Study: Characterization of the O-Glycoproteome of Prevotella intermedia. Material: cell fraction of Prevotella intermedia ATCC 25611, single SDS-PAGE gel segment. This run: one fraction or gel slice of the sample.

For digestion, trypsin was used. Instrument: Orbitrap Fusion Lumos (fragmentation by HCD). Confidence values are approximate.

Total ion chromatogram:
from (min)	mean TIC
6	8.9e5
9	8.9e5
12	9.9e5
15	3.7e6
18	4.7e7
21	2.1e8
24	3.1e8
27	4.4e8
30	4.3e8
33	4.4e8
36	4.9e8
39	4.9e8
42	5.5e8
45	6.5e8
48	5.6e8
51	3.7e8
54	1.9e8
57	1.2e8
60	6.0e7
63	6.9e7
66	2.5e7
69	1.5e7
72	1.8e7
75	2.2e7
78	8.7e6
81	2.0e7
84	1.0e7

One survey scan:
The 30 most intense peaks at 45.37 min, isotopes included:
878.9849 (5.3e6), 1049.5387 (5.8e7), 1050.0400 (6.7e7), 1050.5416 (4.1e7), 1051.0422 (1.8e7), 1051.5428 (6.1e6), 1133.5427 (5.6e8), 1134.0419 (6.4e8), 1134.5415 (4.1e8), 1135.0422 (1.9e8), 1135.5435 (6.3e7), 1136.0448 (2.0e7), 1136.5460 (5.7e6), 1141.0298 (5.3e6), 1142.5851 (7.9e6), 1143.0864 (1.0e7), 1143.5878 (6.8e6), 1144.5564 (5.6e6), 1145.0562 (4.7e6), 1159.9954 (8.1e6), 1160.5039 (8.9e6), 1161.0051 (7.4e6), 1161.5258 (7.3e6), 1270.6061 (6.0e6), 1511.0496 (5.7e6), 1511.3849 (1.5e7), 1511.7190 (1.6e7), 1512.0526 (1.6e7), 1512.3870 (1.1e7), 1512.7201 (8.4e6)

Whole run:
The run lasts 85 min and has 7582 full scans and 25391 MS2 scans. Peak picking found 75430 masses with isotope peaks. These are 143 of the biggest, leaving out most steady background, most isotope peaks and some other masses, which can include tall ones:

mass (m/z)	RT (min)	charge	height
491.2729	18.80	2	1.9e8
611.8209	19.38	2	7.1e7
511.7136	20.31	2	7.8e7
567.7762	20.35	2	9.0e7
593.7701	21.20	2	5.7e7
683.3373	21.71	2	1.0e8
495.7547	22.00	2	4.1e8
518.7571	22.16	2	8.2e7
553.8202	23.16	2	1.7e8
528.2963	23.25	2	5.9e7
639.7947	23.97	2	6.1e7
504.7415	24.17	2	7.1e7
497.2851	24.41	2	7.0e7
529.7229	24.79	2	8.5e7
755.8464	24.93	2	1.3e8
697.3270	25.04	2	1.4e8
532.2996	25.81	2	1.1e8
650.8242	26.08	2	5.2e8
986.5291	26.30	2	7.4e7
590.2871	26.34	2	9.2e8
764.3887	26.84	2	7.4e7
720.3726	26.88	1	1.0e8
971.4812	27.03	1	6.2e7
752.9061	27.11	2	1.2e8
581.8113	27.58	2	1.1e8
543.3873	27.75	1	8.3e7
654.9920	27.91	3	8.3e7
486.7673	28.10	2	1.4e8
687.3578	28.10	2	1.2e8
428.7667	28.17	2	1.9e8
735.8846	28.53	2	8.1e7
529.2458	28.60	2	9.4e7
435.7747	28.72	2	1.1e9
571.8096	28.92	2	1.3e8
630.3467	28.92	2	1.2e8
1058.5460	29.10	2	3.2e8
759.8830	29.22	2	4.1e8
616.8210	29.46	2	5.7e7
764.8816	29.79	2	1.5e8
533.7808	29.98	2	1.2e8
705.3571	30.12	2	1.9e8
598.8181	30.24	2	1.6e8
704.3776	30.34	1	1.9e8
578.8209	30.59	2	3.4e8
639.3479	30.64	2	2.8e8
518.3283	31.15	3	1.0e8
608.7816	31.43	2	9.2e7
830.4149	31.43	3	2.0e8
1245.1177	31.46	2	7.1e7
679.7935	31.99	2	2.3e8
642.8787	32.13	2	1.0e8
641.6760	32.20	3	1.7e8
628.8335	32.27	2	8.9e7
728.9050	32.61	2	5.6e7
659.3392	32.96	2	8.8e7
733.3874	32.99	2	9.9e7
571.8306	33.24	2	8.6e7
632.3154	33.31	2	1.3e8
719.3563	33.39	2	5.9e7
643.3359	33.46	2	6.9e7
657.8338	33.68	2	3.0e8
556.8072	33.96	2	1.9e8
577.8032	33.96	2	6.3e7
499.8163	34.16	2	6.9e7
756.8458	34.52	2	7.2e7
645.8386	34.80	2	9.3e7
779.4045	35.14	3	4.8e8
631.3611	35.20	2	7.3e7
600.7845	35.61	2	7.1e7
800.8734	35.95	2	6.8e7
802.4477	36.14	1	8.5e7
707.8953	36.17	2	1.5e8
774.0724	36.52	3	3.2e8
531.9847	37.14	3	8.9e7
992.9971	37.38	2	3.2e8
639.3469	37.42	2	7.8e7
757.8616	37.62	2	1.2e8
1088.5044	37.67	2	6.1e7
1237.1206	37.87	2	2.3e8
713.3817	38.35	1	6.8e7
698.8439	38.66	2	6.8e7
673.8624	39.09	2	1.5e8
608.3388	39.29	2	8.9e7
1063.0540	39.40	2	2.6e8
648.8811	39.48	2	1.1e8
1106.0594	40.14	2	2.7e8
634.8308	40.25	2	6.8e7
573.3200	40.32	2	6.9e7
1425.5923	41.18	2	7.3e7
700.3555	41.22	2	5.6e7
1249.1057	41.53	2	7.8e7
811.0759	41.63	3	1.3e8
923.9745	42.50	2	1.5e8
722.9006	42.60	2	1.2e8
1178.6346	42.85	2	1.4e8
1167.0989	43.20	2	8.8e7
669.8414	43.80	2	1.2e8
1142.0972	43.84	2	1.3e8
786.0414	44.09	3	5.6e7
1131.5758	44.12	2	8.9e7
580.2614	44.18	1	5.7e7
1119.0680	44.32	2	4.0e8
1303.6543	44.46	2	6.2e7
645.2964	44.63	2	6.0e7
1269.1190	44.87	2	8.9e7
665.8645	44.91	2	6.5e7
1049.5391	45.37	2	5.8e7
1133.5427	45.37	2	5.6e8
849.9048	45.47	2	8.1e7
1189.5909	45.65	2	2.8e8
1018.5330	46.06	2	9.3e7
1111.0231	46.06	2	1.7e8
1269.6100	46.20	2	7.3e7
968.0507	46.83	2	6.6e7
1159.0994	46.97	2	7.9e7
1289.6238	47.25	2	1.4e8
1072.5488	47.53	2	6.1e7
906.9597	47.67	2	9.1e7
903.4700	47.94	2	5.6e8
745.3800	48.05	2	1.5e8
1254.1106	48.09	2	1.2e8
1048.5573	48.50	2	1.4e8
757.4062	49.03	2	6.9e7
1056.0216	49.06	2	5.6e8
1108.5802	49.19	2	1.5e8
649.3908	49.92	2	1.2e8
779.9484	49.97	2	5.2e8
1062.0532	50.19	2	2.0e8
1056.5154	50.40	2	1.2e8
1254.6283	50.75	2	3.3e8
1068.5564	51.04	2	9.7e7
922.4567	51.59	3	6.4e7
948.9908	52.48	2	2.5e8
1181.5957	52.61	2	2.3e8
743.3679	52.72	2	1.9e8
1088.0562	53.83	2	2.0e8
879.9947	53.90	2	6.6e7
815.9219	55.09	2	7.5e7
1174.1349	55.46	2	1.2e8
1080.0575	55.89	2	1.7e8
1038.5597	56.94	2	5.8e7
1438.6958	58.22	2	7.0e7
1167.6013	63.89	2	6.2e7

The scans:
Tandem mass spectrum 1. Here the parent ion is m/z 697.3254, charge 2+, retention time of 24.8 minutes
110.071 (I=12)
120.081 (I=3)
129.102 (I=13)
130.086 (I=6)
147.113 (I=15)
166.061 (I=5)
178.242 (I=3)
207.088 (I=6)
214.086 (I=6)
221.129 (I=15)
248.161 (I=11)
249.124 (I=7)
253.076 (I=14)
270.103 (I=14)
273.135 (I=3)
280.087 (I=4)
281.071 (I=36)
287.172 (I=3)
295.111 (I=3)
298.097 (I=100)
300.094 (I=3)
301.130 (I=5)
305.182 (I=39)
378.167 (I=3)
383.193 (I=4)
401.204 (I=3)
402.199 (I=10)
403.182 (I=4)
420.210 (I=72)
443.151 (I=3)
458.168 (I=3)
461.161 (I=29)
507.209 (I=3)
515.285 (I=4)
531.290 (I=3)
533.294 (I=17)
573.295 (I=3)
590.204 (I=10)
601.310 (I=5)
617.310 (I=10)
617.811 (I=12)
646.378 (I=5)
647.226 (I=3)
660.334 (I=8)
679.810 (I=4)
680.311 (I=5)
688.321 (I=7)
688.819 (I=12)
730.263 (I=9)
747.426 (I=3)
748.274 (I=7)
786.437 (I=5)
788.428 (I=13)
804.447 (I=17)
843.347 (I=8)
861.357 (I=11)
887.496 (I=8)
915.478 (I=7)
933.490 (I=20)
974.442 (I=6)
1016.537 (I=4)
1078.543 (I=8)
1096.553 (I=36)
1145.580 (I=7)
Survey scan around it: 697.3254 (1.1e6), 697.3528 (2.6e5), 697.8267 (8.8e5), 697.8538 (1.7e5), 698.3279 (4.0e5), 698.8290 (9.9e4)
Interpretation: C[Carbamidomethyl]HYEGTLIDGTK (near certain, 99%)
Source protein: Peptidyl-prolyl cis-trans isomerase (CTM58_07760, A0A2M8TVL6)
What each peak is:
147.11 y1 +K
248.16 y2 +T
305.18 y3 +G
420.21 y4 +D
533.29 y5 +I
646.38 y6 +L
747.43 y7 +T
804.45 y8 +G
933.49 y9 +E
1096.55 y10 +Y
617.31 y11++ +H
298.10 b2 +C[Carbamidomethyl]H
461.16 b3 +Y
590.20 b4 +E
647.23 b5 +G
748.27 b6 +T
861.36 b7 +L
974.44 b8 +I
129.10 y1-H2O
130.09 y1-NH3
287.17 y3-H2O
402.20 y4-H2O
403.18 y4-NH3
515.29 y5-H2O
786.44 y8-H2O
915.48 y9-H2O
1078.54 y10-H2O
280.09 b2-H2O
443.15 b3-H2O
730.26 b6-H2O
843.35 b7-H2O
270.10 a2
688.32 parent-H2O++
688.82 parent-NH3++
273.14 int(HY-CO)
301.13 int(HY)
401.20 int(EGTL)
110.07 immonium H
617.81 y11++ isotope

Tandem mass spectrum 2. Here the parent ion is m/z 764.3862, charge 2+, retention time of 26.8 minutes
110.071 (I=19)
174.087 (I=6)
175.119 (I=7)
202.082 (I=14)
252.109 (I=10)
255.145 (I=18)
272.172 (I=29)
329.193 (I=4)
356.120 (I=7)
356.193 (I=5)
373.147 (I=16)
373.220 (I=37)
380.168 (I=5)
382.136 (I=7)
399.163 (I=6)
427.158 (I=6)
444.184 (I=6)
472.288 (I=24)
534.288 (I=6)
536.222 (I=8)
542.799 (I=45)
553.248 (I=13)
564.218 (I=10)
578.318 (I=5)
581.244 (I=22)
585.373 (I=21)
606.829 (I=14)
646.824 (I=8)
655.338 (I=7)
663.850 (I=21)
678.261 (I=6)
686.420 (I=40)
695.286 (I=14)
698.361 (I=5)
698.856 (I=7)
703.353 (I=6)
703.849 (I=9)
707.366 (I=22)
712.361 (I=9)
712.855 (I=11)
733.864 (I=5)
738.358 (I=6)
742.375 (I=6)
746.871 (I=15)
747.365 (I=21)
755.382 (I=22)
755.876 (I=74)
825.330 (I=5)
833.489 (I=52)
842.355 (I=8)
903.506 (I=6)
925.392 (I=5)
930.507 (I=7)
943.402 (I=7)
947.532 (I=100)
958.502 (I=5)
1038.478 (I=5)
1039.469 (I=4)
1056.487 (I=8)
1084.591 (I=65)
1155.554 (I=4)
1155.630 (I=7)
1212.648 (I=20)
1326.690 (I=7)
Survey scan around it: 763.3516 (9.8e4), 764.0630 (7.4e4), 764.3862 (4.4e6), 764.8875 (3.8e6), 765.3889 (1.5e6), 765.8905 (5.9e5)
Interpretation: NSNGAHNFTIVTPR (near certain, 99%)
Source protein: OmpA family protein (CLI71_07810, A0A2A6EE60)
What each peak is:
175.12 y1 +R
272.17 y2 +P
373.22 y3 +T
472.29 y4 +V
585.37 y5 +I
686.42 y6 +T
833.49 y7 +F
947.53 y8 +N
1084.59 y9 +H
542.80 y9++
1155.63 y10 +A
578.32 y10++
1212.65 y11 +G
606.83 y11++
1326.69 y12 +N
663.85 y12++
707.37 y13++ +S
202.08 b2 +NS
373.15 b4 +NG
444.18 b5 +A
581.24 b6 +H
695.29 b7 +N
842.36 b8 +F
943.40 b9 +T
1056.49 b10 +I
1155.55 b11 +V
255.15 y2-NH3
356.19 y3-NH3
930.51 y8-NH3
534.29 y9-NH3++
655.34 y12-NH3++
698.36 y13-H2O++
698.86 y13-NH3++
356.12 b4-NH3
427.16 b5-NH3
564.22 b6-NH3
678.26 b7-NH3
825.33 b8-NH3
925.39 b9-H2O
1038.48 b10-H2O
1039.47 b10-NH3
174.09 a2
553.25 a6
755.38 parent-H2O++
755.88 parent-NH3++
252.11 int(HN)
380.17 int(NGAH)
110.07 immonium H

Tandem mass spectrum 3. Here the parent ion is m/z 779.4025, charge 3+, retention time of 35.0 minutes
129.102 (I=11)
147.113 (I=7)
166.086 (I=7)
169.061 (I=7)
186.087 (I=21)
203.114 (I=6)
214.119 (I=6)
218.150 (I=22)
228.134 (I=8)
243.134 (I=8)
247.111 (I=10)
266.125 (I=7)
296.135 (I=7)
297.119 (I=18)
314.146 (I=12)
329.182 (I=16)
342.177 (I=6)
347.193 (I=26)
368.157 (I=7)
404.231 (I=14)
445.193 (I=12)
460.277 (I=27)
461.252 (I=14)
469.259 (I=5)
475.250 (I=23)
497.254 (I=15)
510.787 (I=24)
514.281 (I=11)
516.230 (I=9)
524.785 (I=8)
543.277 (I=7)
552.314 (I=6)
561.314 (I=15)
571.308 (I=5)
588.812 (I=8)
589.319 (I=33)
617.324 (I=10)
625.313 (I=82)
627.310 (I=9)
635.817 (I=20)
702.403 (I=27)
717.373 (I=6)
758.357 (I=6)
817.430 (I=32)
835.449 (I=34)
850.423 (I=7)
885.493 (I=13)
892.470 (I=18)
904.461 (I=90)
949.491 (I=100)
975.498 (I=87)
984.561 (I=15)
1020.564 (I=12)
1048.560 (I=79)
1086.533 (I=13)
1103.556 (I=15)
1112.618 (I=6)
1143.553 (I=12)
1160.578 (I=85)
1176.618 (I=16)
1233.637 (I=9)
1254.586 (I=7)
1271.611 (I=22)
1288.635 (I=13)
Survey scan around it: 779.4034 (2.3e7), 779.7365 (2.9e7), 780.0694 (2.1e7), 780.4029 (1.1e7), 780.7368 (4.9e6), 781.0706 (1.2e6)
Interpretation: VM[Oxidation]IHQPLGGVQGQASDIEIEAK (near certain, 99%)
Source protein: ATP-dependent Clp protease proteolytic subunit (clpP, A0A1P8JMP6)
What each peak is:
147.11 y1 +K
218.15 y2 +A
347.19 y3 +E
460.28 y4 +I
589.32 y5 +E
702.40 y6 +I
817.43 y7 +D
904.46 y8 +S
975.50 y9 +A
1103.56 y10 +Q
1160.58 y11 +G
1288.64 y12 +Q
247.11 b2 +VM[Oxidation]
497.25 b4 +IH
625.31 b5 +Q
835.45 b7 +PL
892.47 b8 +G
949.49 b9 +G
475.25 b9++
1048.56 b10 +V
524.79 b10++
1176.62 b11 +Q
588.81 b11++
1233.64 b12 +G
617.32 b12++
129.10 y1-H2O
329.18 y3-H2O
571.31 y5-H2O
1086.53 y10-NH3
543.28 y10-H2O++
1143.55 y11-NH3
1271.61 y12-NH3
635.82 y12-H2O++
561.31 b5-CH4SO
885.49 b9-CH4SO
984.56 b10-CH4SO
1112.62 b11-CH4SO
469.26 a4
1020.56 a10
186.09 int(QG)
214.12 int(GGV)
228.13 int(VQ)
243.13 int(IE)
266.13 int(HQ)
314.15 int(QGQ)
342.18 int(GGVQ)
445.19 int(SDIE)
552.31 int(PLGGVQ)

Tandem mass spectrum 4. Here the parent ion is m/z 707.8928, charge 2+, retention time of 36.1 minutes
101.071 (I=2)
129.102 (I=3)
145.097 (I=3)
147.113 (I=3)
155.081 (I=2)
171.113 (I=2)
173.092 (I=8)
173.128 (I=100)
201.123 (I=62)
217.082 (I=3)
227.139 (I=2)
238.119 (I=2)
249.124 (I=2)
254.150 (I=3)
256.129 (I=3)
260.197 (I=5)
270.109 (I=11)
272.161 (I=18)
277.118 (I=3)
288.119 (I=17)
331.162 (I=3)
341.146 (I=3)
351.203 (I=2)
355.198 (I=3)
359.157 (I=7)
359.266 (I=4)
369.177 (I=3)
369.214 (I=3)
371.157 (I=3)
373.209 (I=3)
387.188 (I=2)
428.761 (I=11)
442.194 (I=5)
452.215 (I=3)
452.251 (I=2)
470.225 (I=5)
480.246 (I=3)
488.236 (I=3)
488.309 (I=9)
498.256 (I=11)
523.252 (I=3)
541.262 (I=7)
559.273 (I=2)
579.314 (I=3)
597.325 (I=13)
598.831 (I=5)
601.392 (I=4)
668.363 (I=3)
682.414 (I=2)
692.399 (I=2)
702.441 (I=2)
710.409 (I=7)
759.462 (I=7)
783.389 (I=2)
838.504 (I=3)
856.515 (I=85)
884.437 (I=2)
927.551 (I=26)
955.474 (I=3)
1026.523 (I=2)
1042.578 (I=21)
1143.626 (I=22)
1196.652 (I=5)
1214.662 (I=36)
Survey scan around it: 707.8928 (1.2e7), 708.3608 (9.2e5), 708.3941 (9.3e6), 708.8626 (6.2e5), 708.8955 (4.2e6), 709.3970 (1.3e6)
Interpretation: TVATDAPGTIEVLK (near certain, 99%)
Source protein: 2-oxoacid:ferredoxin oxidoreductase subunit beta (CTI16_08245, A0A1P8JJ10)
What each peak is:
147.11 y1 +K
260.20 y2 +L
359.27 y3 +V
488.31 y4 +E
601.39 y5 +I
702.44 y6 +T
759.46 y7 +G
856.52 y8 +P
428.76 y8++
927.55 y9 +A
1042.58 y10 +D
1143.63 y11 +T
1214.66 y12 +A
201.12 b2 +TV
272.16 b3 +A
373.21 b4 +T
488.24 b5 +D
559.27 b6 +A
129.10 y1-H2O
838.50 y8-H2O
1196.65 y12-H2O
598.83 y12-H2O++
254.15 b3-H2O
355.20 b4-H2O
470.23 b5-H2O
541.26 b6-H2O
173.13 a2
145.10 int(AT-CO)
155.08 int(PG)
171.11 int(VA)
173.09 int(AT)
217.08 int(TD)
238.12 int(PGT-H2O)
256.13 int(PGT)
270.11 int(ATD-H2O)
288.12 int(ATD)
341.15 int(DAPG)
359.16 int(ATDA)
369.21 int(PGTI)
387.19 int(VATD)
498.26 int(PGTIE)
597.33 int(PGTIEV)

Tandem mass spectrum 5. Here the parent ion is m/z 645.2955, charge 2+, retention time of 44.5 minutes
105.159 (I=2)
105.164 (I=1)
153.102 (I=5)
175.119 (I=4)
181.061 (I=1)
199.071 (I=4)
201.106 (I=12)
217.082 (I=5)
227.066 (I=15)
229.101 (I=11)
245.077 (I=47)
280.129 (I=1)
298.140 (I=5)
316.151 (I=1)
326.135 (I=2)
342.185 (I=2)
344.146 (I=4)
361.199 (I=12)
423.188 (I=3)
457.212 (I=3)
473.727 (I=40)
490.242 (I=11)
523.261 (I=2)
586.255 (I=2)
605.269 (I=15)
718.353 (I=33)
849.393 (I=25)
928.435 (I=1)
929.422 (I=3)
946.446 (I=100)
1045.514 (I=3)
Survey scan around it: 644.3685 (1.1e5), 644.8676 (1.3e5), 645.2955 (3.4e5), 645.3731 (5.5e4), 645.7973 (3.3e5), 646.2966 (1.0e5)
Interpretation: EDVPMLDEWR (near certain, 99%)
Source protein: Orotate phosphoribosyltransferase (pyrE, A0A0H5B1T6)
What each peak is:
175.12 y1 +R
361.20 y2 +W
490.24 y3 +E
605.27 y4 +D
718.35 y5 +L
849.39 y6 +M
946.45 y7 +P
473.73 y7++
1045.51 y8 +V
523.26 y8++
245.08 b2 +ED
344.15 b3 +V
928.44 y7-H2O
929.42 y7-NH3
227.07 b2-H2O
326.14 b3-H2O
423.19 b4-H2O
217.08 a2
316.15 a3
201.11 int(PM-CO)
229.10 int(PM)
342.19 int(PML)
457.21 int(PMLD)
586.26 int(PMLDE)

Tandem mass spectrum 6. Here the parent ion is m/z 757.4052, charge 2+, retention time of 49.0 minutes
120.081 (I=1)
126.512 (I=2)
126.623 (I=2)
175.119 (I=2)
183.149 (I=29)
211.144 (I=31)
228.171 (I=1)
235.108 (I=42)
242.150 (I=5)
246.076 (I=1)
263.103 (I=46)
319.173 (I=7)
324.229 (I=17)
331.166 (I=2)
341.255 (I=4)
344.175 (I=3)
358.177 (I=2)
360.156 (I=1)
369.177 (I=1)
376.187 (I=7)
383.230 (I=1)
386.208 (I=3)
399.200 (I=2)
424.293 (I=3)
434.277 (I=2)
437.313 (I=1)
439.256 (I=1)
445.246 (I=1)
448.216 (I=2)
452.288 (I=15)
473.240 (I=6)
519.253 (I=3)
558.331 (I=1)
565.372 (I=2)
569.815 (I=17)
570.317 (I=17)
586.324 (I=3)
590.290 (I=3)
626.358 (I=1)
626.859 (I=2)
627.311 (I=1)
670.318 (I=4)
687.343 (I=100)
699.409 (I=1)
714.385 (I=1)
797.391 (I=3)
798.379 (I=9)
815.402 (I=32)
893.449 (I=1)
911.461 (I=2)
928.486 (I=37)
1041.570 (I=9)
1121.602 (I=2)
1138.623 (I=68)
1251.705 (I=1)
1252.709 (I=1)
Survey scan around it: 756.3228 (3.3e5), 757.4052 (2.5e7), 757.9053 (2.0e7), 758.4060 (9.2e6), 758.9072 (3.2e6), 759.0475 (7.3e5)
Interpretation: DFLPILQPAAESGR (near certain, 99%)
Source protein: Chaperonin GroEL (groL, A0A246EU22)
What each peak is:
175.12 y1 +R
319.17 y3 +SG
448.22 y4 +E
519.25 y5 +A
590.29 y6 +A
687.34 y7 +P
344.18 y7++
815.40 y8 +Q
928.49 y9 +L
1041.57 y10 +I
1138.62 y11 +P
569.82 y11++
1251.71 y12 +L
626.36 y12++
263.10 b2 +DF
376.19 b3 +L
473.24 b4 +P
586.32 b5 +I
699.41 b6 +L
670.32 y7-NH3
797.39 y8-H2O
798.38 y8-NH3
399.20 y8-H2O++
911.46 y9-NH3
1121.60 y11-NH3
358.18 b3-H2O
235.11 a2
445.25 a4
558.33 a5
183.15 int(LP-CO)
211.14 int(LP)
242.15 int(LQ)
324.23 int(LPI)
369.18 int(PAAE)
437.31 int(LPIL)
452.29 int(PILQ)
120.08 immonium F
570.32 y11++ isotope
626.86 y12++ isotope
1252.71 y12 isotope

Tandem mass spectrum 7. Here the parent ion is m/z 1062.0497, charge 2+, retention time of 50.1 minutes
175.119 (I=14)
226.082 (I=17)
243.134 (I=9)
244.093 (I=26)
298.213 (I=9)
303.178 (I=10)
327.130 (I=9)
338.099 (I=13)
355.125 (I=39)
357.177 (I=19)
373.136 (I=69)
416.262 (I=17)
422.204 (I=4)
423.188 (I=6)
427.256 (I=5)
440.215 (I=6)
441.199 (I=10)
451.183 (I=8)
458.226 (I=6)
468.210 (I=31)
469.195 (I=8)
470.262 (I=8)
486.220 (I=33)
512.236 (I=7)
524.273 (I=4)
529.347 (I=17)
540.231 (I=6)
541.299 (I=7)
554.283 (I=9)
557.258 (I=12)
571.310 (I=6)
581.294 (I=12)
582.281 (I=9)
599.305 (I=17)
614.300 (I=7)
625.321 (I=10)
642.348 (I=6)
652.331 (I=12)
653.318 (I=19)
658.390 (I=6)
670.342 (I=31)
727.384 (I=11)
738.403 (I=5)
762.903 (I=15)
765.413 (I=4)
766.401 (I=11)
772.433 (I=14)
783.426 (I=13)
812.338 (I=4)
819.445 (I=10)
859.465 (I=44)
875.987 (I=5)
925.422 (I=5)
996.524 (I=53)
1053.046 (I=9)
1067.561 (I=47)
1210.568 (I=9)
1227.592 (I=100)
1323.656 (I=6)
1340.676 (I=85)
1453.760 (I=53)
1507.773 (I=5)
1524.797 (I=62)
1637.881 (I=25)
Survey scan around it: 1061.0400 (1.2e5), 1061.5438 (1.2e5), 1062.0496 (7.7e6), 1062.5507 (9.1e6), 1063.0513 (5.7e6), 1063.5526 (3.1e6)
Interpretation: ENELLALLC[Carbamidomethyl]AHSNEILQR (near certain, 99%)
Source protein: DNA-binding response regulator (CLI71_02130, A0A0H5B153)
What each peak is:
175.12 y1 +R
303.18 y2 +Q
416.26 y3 +L
529.35 y4 +I
658.39 y5 +E
772.43 y6 +N
859.47 y7 +S
996.52 y8 +H
1067.56 y9 +A
1227.59 y10 +C[Carbamidomethyl]
614.30 y10++
1340.68 y11 +L
1453.76 y12 +L
727.38 y12++
1524.80 y13 +A
762.90 y13++
1637.88 y14 +L
819.45 y14++
875.99 y15++ +L
244.09 b2 +EN
373.14 b3 +E
486.22 b4 +L
599.31 b5 +L
670.34 b6 +A
783.43 b7 +L
1210.57 y10-NH3
1323.66 y11-NH3
1507.77 y13-NH3
226.08 b2-H2O
355.13 b3-H2O
468.21 b4-H2O
469.20 b4-NH3
581.29 b5-H2O
582.28 b5-NH3
652.33 b6-H2O
653.32 b6-NH3
765.41 b7-H2O
766.40 b7-NH3
458.23 a4
571.31 a5
642.35 a6
1053.05 parent-H2O++
243.13 int(EL)
298.21 int(LLA)
357.18 int(NEL)
427.26 int(ELLA)
470.26 int(NELL)

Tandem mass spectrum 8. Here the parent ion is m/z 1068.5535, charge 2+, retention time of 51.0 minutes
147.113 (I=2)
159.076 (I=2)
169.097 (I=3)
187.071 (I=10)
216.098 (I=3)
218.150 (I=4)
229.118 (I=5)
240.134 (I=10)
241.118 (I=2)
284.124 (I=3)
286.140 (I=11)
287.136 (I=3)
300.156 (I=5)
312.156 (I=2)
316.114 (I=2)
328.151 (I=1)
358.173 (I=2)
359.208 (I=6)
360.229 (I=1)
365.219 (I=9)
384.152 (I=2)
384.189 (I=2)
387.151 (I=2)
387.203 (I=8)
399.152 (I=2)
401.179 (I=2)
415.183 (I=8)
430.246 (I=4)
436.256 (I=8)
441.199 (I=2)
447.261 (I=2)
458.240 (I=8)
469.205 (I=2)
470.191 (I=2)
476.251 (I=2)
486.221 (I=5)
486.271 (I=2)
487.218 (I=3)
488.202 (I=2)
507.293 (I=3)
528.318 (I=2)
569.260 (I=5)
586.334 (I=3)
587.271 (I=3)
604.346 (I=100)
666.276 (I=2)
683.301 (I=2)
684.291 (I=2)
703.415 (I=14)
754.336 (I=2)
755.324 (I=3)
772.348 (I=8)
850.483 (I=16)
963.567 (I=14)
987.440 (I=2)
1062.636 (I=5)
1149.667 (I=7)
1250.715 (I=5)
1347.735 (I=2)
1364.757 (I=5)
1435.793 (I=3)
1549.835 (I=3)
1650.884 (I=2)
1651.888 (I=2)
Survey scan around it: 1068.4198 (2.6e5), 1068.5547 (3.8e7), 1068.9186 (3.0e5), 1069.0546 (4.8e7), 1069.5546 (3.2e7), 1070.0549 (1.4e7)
Interpretation: DAVEATNANTSVIFVPAAFAK (near certain, 99%)
Source protein: Succinate--CoA ligase [ADP-forming] subunit alpha (sucD, A0A0H5B3L8)
What each peak is:
147.11 y1 +K
218.15 y2 +A
365.22 y3 +F
436.26 y4 +A
507.29 y5 +A
604.35 y6 +P
703.42 y7 +V
850.48 y8 +F
963.57 y9 +I
1062.64 y10 +V
1149.67 y11 +S
1250.72 y12 +T
1364.76 y13 +N
1435.79 y14 +A
1549.84 y15 +N
1650.88 y16 +T
187.07 b2 +DA
286.14 b3 +V
415.18 b4 +E
486.22 b5 +A
587.27 b6 +T
772.35 b8 +NA
987.44 b10 +NT
1347.74 y13-NH3
569.26 b6-H2O
683.30 b7-H2O
754.34 b8-H2O
755.32 b8-NH3
159.08 a2
169.10 int(PA)
216.10 int(TN)
229.12 int(VE)
240.13 int(PAA)
287.14 int(ATN)
300.16 int(AVE)
358.17 int(ATNA)
360.23 int(VIF)
387.20 int(PAAF)
401.18 int(TNAN)
447.26 int(SVIF)
458.24 int(PAAFA)
1651.89 y16 isotope

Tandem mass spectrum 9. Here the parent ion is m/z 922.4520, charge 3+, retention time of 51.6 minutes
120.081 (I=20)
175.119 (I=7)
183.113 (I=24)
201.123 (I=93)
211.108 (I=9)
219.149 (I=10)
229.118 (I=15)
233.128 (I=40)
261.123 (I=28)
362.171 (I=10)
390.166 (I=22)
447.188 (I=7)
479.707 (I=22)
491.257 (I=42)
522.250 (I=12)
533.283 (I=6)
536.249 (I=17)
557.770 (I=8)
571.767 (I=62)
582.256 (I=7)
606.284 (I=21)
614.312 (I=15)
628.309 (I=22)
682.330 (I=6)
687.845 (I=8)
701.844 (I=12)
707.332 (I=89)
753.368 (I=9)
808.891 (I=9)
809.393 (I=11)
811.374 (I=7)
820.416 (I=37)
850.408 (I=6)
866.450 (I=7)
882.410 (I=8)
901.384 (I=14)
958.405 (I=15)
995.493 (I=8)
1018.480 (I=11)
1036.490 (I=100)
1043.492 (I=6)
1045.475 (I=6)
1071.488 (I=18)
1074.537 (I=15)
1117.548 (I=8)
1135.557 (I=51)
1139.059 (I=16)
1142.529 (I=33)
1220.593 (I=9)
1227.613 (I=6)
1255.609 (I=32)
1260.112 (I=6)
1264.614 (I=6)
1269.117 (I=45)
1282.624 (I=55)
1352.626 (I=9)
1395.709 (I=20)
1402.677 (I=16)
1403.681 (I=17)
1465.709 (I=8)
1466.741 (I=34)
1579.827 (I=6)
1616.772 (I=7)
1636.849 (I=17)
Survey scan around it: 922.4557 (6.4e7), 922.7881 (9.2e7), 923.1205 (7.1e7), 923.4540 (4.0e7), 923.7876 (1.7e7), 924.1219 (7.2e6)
Interpretation: EVPYEGYGPHGIAIFVDTLTDNTTR (near certain, 99%)
Source protein: Probable transcriptional regulatory protein CLI71_02675 (CLI71_02675, A0A0H5B4E8)
What each peak is:
175.12 y1 +R
491.26 y4 +NTT
606.28 y5 +D
707.33 y6 +T
820.42 y7 +L
1036.49 y9 +DT
1135.56 y10 +V
1282.62 y11 +F
1395.71 y12 +I
1466.74 y13 +A
1579.83 y14 +I
1636.85 y15 +G
1074.54 y20++
1139.06 y21++ +E
1220.59 y22++ +Y
1269.12 y23++ +P
229.12 b2 +EV
1018.48 y9-H2O
1117.55 y10-H2O
1264.61 y11-H2O
1260.11 y23-H2O++
211.11 b2-H2O
1352.63 b13-H2O
1465.71 b14-H2O
201.12 a2
233.13 int(PY-CO)
261.12 int(PY)
362.17 int(FVD)
390.17 int(PYE)
447.19 int(PYEG)
120.08 immonium F

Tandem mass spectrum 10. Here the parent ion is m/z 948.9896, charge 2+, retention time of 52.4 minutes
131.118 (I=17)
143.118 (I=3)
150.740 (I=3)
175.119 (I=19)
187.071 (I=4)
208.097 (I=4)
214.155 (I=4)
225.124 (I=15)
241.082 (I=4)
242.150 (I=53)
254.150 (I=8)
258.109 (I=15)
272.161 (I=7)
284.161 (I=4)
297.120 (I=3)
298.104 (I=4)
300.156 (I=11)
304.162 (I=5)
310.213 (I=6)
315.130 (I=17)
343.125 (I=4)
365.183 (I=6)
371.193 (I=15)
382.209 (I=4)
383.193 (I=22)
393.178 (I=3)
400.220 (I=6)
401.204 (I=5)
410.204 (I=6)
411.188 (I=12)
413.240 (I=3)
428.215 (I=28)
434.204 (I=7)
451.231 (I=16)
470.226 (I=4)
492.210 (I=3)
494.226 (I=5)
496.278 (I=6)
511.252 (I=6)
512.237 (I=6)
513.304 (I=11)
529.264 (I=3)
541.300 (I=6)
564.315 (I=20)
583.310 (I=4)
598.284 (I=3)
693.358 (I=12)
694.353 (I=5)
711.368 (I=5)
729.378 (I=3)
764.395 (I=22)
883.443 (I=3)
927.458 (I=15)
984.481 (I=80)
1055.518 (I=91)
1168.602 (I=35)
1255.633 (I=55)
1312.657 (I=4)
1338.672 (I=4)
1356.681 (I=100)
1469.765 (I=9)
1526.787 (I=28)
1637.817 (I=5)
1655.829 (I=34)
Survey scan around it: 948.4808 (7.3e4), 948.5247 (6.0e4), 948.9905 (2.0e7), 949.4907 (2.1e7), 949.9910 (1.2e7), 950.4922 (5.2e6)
Interpretation: IQEGITSLAGYAEIFER (near certain, 99%)
Source protein: Propionyl-CoA carboxylase beta chain (CTM62_01615, A0A2D3L4R1)
What each peak is:
175.12 y1 +R
304.16 y2 +E
451.23 y3 +F
564.32 y4 +I
693.36 y5 +E
764.40 y6 +A
927.46 y7 +Y
984.48 y8 +G
1055.52 y9 +A
1168.60 y10 +L
1255.63 y11 +S
1356.68 y12 +T
1469.77 y13 +I
1526.79 y14 +G
1655.83 y15 +E
242.15 b2 +IQ
371.19 b3 +E
428.22 b4 +G
541.30 b5 +I
729.38 b7 +TS
434.20 y3-NH3
1338.67 y12-H2O
1637.82 y15-H2O
883.44 y16-H2O++
225.12 b2-NH3
410.20 b4-H2O
411.19 b4-NH3
711.37 b7-H2O
214.16 a2
400.22 a4
513.30 a5
187.07 int(EG)
254.15 int(GIT-H2O)
258.11 int(QE)
272.16 int(GIT)
297.12 int(QEG-H2O)
300.16 int(EGI)
315.13 int(QEG)
401.20 int(EGIT)

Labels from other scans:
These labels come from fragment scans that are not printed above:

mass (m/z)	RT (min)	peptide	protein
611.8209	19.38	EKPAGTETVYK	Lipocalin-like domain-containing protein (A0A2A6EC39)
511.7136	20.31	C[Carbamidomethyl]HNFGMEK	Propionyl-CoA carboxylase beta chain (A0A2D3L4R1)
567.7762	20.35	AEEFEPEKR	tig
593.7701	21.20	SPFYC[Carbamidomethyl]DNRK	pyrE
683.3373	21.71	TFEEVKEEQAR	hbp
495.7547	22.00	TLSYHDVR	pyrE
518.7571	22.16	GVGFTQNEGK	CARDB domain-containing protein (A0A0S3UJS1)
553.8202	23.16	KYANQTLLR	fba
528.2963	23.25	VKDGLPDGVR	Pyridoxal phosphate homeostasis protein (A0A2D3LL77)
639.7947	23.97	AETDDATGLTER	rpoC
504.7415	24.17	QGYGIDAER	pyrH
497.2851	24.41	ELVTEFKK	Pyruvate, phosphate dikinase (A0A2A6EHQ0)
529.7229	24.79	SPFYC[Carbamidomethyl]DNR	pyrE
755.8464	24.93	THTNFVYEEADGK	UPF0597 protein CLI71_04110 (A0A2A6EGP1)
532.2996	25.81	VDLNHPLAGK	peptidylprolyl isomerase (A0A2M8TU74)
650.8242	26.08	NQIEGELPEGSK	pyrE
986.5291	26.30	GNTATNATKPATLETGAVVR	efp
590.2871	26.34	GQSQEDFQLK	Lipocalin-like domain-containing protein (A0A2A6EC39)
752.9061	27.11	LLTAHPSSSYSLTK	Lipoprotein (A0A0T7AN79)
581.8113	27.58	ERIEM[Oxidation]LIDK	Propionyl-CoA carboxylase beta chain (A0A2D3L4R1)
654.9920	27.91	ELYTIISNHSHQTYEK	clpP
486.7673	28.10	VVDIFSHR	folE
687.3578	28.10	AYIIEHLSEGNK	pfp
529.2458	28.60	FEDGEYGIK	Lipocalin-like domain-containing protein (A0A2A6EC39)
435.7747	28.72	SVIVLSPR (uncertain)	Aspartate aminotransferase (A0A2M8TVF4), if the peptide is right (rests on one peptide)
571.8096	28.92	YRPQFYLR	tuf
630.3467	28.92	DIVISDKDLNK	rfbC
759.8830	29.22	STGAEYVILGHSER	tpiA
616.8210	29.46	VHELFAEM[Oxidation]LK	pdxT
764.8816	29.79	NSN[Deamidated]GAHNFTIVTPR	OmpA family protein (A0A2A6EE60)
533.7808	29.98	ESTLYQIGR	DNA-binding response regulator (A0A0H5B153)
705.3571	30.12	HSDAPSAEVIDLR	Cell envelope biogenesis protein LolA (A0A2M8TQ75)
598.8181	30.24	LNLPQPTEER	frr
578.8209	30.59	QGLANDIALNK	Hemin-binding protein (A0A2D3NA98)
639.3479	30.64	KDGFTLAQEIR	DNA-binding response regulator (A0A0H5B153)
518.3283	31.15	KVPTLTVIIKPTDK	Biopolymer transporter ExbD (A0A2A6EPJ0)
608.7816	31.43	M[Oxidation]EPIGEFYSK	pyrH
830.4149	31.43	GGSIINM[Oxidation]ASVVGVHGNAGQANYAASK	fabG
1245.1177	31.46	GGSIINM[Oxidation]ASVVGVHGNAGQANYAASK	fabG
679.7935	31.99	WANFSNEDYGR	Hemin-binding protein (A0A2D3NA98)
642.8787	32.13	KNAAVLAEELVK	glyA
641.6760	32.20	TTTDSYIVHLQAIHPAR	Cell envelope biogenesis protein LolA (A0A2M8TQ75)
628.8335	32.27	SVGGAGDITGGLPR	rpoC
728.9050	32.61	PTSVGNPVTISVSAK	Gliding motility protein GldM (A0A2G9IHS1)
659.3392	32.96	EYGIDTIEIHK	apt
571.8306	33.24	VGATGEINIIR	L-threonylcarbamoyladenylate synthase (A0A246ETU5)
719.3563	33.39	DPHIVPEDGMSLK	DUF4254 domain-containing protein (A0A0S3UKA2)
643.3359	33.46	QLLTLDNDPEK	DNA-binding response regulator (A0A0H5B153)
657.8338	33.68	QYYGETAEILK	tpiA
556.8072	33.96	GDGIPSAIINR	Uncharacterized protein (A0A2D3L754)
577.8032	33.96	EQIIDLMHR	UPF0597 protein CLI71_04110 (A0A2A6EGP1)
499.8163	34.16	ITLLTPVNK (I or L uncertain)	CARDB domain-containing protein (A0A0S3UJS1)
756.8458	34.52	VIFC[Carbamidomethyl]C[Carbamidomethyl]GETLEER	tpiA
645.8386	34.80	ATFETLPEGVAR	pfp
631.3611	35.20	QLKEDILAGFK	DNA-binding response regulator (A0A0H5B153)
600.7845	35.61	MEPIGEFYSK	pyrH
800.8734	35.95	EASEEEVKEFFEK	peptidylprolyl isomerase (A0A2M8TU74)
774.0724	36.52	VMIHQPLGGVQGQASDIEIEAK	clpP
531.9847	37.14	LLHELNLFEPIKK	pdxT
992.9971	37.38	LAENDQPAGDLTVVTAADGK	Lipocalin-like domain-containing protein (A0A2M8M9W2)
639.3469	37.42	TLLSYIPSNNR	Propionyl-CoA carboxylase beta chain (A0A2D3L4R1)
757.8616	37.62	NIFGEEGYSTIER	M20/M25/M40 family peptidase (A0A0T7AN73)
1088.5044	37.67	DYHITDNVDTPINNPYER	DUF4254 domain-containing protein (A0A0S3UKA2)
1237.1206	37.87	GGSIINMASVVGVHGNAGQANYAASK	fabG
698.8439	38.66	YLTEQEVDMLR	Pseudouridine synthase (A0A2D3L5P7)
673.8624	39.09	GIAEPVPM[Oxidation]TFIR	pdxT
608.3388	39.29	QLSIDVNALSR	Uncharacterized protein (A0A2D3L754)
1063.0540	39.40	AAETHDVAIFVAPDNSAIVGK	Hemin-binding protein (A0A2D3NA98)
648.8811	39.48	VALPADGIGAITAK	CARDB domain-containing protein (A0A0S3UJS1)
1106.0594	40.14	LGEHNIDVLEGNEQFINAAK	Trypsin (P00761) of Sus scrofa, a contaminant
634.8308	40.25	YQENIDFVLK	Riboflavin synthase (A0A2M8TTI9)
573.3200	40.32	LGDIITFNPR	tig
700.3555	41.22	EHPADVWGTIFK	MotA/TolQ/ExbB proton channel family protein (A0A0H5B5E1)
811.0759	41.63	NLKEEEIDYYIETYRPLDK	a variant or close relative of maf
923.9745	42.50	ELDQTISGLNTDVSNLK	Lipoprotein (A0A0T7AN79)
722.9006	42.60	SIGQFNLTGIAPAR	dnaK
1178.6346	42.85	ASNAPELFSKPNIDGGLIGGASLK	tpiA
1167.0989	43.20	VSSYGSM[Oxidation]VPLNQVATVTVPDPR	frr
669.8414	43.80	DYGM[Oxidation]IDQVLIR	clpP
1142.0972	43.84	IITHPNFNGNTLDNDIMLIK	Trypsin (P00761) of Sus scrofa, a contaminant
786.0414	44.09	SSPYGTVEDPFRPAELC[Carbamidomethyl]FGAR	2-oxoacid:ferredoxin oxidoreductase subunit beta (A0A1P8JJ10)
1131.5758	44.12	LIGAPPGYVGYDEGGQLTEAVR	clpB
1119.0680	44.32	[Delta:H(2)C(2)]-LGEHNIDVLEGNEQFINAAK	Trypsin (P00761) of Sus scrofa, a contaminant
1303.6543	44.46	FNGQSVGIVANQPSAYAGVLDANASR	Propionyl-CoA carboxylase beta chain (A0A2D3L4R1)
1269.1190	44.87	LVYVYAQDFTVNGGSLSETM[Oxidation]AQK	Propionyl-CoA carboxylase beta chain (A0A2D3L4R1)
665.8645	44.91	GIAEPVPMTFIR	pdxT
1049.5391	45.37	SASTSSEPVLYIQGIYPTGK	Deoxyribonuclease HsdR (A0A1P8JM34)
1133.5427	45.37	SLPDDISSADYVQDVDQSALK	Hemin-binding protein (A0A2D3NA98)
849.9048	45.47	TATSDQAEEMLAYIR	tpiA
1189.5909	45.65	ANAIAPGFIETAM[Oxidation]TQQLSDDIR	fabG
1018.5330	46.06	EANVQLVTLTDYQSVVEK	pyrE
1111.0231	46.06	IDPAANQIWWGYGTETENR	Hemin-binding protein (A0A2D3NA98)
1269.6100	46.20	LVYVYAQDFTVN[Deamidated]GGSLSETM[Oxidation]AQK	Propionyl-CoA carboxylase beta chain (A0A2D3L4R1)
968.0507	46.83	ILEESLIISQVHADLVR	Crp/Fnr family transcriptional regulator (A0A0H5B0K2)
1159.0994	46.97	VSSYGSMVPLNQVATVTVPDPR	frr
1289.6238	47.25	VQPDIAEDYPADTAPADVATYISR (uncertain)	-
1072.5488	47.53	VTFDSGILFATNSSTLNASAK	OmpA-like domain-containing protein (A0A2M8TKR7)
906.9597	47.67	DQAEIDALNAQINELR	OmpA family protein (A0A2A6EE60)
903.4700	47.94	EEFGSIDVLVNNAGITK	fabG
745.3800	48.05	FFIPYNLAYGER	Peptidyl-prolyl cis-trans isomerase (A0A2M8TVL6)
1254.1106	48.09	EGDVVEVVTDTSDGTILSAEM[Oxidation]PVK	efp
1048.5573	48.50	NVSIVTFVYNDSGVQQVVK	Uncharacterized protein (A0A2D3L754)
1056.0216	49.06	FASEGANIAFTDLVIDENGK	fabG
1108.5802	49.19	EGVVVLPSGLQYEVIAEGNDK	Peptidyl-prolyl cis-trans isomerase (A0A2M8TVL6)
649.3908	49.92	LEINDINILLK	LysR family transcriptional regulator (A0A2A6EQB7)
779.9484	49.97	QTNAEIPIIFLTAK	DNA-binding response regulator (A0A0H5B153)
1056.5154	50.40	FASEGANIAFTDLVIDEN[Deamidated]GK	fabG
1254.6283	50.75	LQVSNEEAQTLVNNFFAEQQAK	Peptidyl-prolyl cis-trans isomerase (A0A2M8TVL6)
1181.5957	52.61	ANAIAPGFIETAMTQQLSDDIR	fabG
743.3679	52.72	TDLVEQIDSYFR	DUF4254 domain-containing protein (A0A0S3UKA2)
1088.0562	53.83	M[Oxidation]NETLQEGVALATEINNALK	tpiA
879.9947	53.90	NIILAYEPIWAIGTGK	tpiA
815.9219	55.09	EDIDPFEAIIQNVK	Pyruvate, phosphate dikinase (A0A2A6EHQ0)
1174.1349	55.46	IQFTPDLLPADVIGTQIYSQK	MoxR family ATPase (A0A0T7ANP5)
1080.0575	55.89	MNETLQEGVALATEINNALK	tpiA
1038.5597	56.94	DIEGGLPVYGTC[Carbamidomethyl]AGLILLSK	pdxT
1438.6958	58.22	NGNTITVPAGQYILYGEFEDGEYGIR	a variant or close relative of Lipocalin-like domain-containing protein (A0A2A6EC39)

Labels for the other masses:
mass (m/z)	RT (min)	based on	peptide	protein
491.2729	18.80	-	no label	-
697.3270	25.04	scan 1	C[Carbamidomethyl]HYEGTLIDGTK	Peptidyl-prolyl cis-trans isomerase (A0A2M8TVL6)
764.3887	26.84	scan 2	NSNGAHNFTIVTPR	OmpA family protein (A0A2A6EE60)
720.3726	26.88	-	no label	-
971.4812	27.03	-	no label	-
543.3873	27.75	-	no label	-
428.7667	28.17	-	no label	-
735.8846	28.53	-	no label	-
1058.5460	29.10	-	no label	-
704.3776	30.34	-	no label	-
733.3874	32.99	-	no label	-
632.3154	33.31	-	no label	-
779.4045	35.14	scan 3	VM[Oxidation]IHQPLGGVQGQASDIEIEAK	clpP
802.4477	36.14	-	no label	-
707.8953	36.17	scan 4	TVATDAPGTIEVLK	2-oxoacid:ferredoxin oxidoreductase subunit beta (A0A1P8JJ10)
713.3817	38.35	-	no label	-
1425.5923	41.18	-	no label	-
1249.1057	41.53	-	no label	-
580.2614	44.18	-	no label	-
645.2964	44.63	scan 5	EDVPMLDEWR	pyrE
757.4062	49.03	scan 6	DFLPILQPAAESGR	groL
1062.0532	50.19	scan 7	ENELLALLC[Carbamidomethyl]AHSNEILQR	DNA-binding response regulator (A0A0H5B153)
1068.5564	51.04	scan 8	DAVEATNANTSVIFVPAAFAK	sucD
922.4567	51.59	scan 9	EVPYEGYGPHGIAIFVDTLTDNTTR	Probable transcriptional regulatory protein CLI71_02675 (A0A0H5B4E8)
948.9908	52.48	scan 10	IQEGITSLAGYAEIFER	Propionyl-CoA carboxylase beta chain (A0A2D3L4R1)
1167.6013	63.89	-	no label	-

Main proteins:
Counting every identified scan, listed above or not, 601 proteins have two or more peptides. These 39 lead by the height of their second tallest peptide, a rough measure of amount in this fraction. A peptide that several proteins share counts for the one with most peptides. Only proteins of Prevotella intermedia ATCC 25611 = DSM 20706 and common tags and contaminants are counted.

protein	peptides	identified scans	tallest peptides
3-oxoacyl-[acyl-carrier-protein] reductase (fabG, A0A0H5BA35)	35	282	5.6e8 5.6e8 2.8e8
Orotate phosphoribosyltransferase (pyrE, A0A0H5B1T6)	20	108	5.2e8 4.1e8 9.3e7
Trypsin (P00761, Sus scrofa), a common contaminant	13	96	4.0e8 4.0e8 1.3e8
Hemin-binding protein (CTM50_00230, A0A2D3NA98)	16	99	5.6e8 3.4e8 2.6e8
Triosephosphate isomerase (tpiA, A0A2M8TS90)	29	173	4.1e8 3.0e8 2.0e8
DNA-binding response regulator (CLI71_02130, A0A0H5B153)	20	141	5.2e8 2.8e8 2.0e8
Cell envelope biogenesis protein LolA (CTM58_10055, A0A2M8TQ75)	17	70	1.9e8 1.7e8 5.5e7
Peptidyl-prolyl cis-trans isomerase (CTM58_07760, A0A2M8TVL6)	13	121	3.3e8 1.5e8 1.5e8
Uncharacterized protein (CTM62_06570, A0A2D3L754)	25	103	1.9e8 1.4e8 8.9e7
ATP-dependent Clp protease proteolytic subunit (clpP, A0A1P8JMP6)	18	143	4.8e8 1.2e8 8.3e7
Lipoprotein (CTI16_02160, A0A0T7AN79)	18	71	1.5e8 1.2e8 5.4e7
Propionyl-CoA carboxylase beta chain (CTM62_01615, A0A2D3L4R1)	38	233	2.5e8 1.1e8 8.9e7
Lipocalin-like domain-containing protein (CLI71_10670, A0A2A6EC39)	37	101	9.2e8 9.4e7 7.1e7
Pyrophosphate--fructose 6-phosphate 1-phosphotransferase (pfp, A0A1P8JKN4)	24	79	1.2e8 9.3e7 2.2e7
OmpA family protein (CLI71_07810, A0A2A6EE60)	29	81	1.5e8 9.1e7 3.9e7
Pyridoxal 5'-phosphate synthase subunit PdxT (pdxT, A0A2D3L6E1)	16	108	1.5e8 8.9e7 5.8e7
Ribosome-recycling factor (frr, A0A0H5B560)	16	62	1.6e8 8.8e7 4.0e7
CARDB domain-containing protein (PIOMA14_I_1237, A0A0S3UJS1)	18	59	1.1e8 8.2e7 6.9e7
Elongation factor P (efp, A0A0H5AZ09)	15	84	1.2e8 7.4e7 1.8e7
Uridylate kinase (pyrH, A0A2A6EDY8)	22	93	9.2e7 7.1e7 4.6e7
Pyruvate, phosphate dikinase (CLI71_02495, A0A2A6EHQ0)	29	91	7.5e7 7.0e7 9.7e6
Trigger factor (tig, A0A2D3NDJ2)	19	64	9.0e7 6.9e7 5.3e7
peptidylprolyl isomerase (CTM58_04850, A0A2M8TU74)	14	59	1.1e8 6.8e7 3.5e7
UPF0597 protein CLI71_04110 (CLI71_04110, A0A2A6EGP1)	21	77	1.3e8 6.3e7 4.1e7
DNA-directed RNA polymerase subunit beta' (rpoC, A0A2G9IHY2)	41	90	8.9e7 6.1e7 3.5e7
DUF4254 domain-containing protein (CTI18_03065, A0A0S3UKA2)	8	66	1.9e8 6.1e7 5.9e7
2-oxoacid:ferredoxin oxidoreductase subunit beta (CTI16_08245, A0A1P8JJ10)	15	57	1.5e8 5.6e7 5.4e7
GTP cyclohydrolase 1 (folE, A0A1P8JLX4)	17	65	1.4e8 5.5e7 3.8e7
Fructose-1,6-bisphosphate aldolase (fba, A0A0H5B5V1)	17	56	1.7e8 5.4e7 3.4e7
Small ribosomal subunit protein bS1 (hbp, Q8VUE2)	19	76	1.0e8 5.1e7 2.7e7
MotA/TolQ/ExbB proton channel family protein (CLI71_07610, A0A0H5B5E1)	9	31	5.6e7 5.1e7 4.8e6
Chaperone protein DnaK (dnaK, A0A2M8M852)	20	90	1.2e8 5.0e7 3.6e7
M20/M25/M40 family peptidase (PIOMA14_I_1925, A0A0T7AN73)	28	73	1.2e8 4.9e7 4.6e7
Flavin oxidoreductase (CTI16_04840, A0AAJ3V9Z3)	6	24	4.9e7 4.9e7 2.6e6
dTDP-4-dehydrorhamnose 3,5-epimerase (rfbC, A0AAJ3RSU6)	12	42	1.2e8 4.8e7 3.7e7
Pyruvate:ferredoxin (Flavodoxin) oxidoreductase (nifJ, A0A2D3L4L9)	47	108	5.3e7 4.7e7 4.1e7
Lipocalin-like domain-containing protein (CTI18_04615, A0A2G8IAY5)	9	38	5.4e7 4.7e7 1.7e7
Pyridoxal phosphate homeostasis protein (CTM46_08025, A0A2D3LL77)	17	80	5.9e7 4.6e7 3.9e7
Crp/Fnr family transcriptional regulator (CLI71_08375, A0A0H5B0K2)	15	101	6.6e7 4.4e7 3.7e7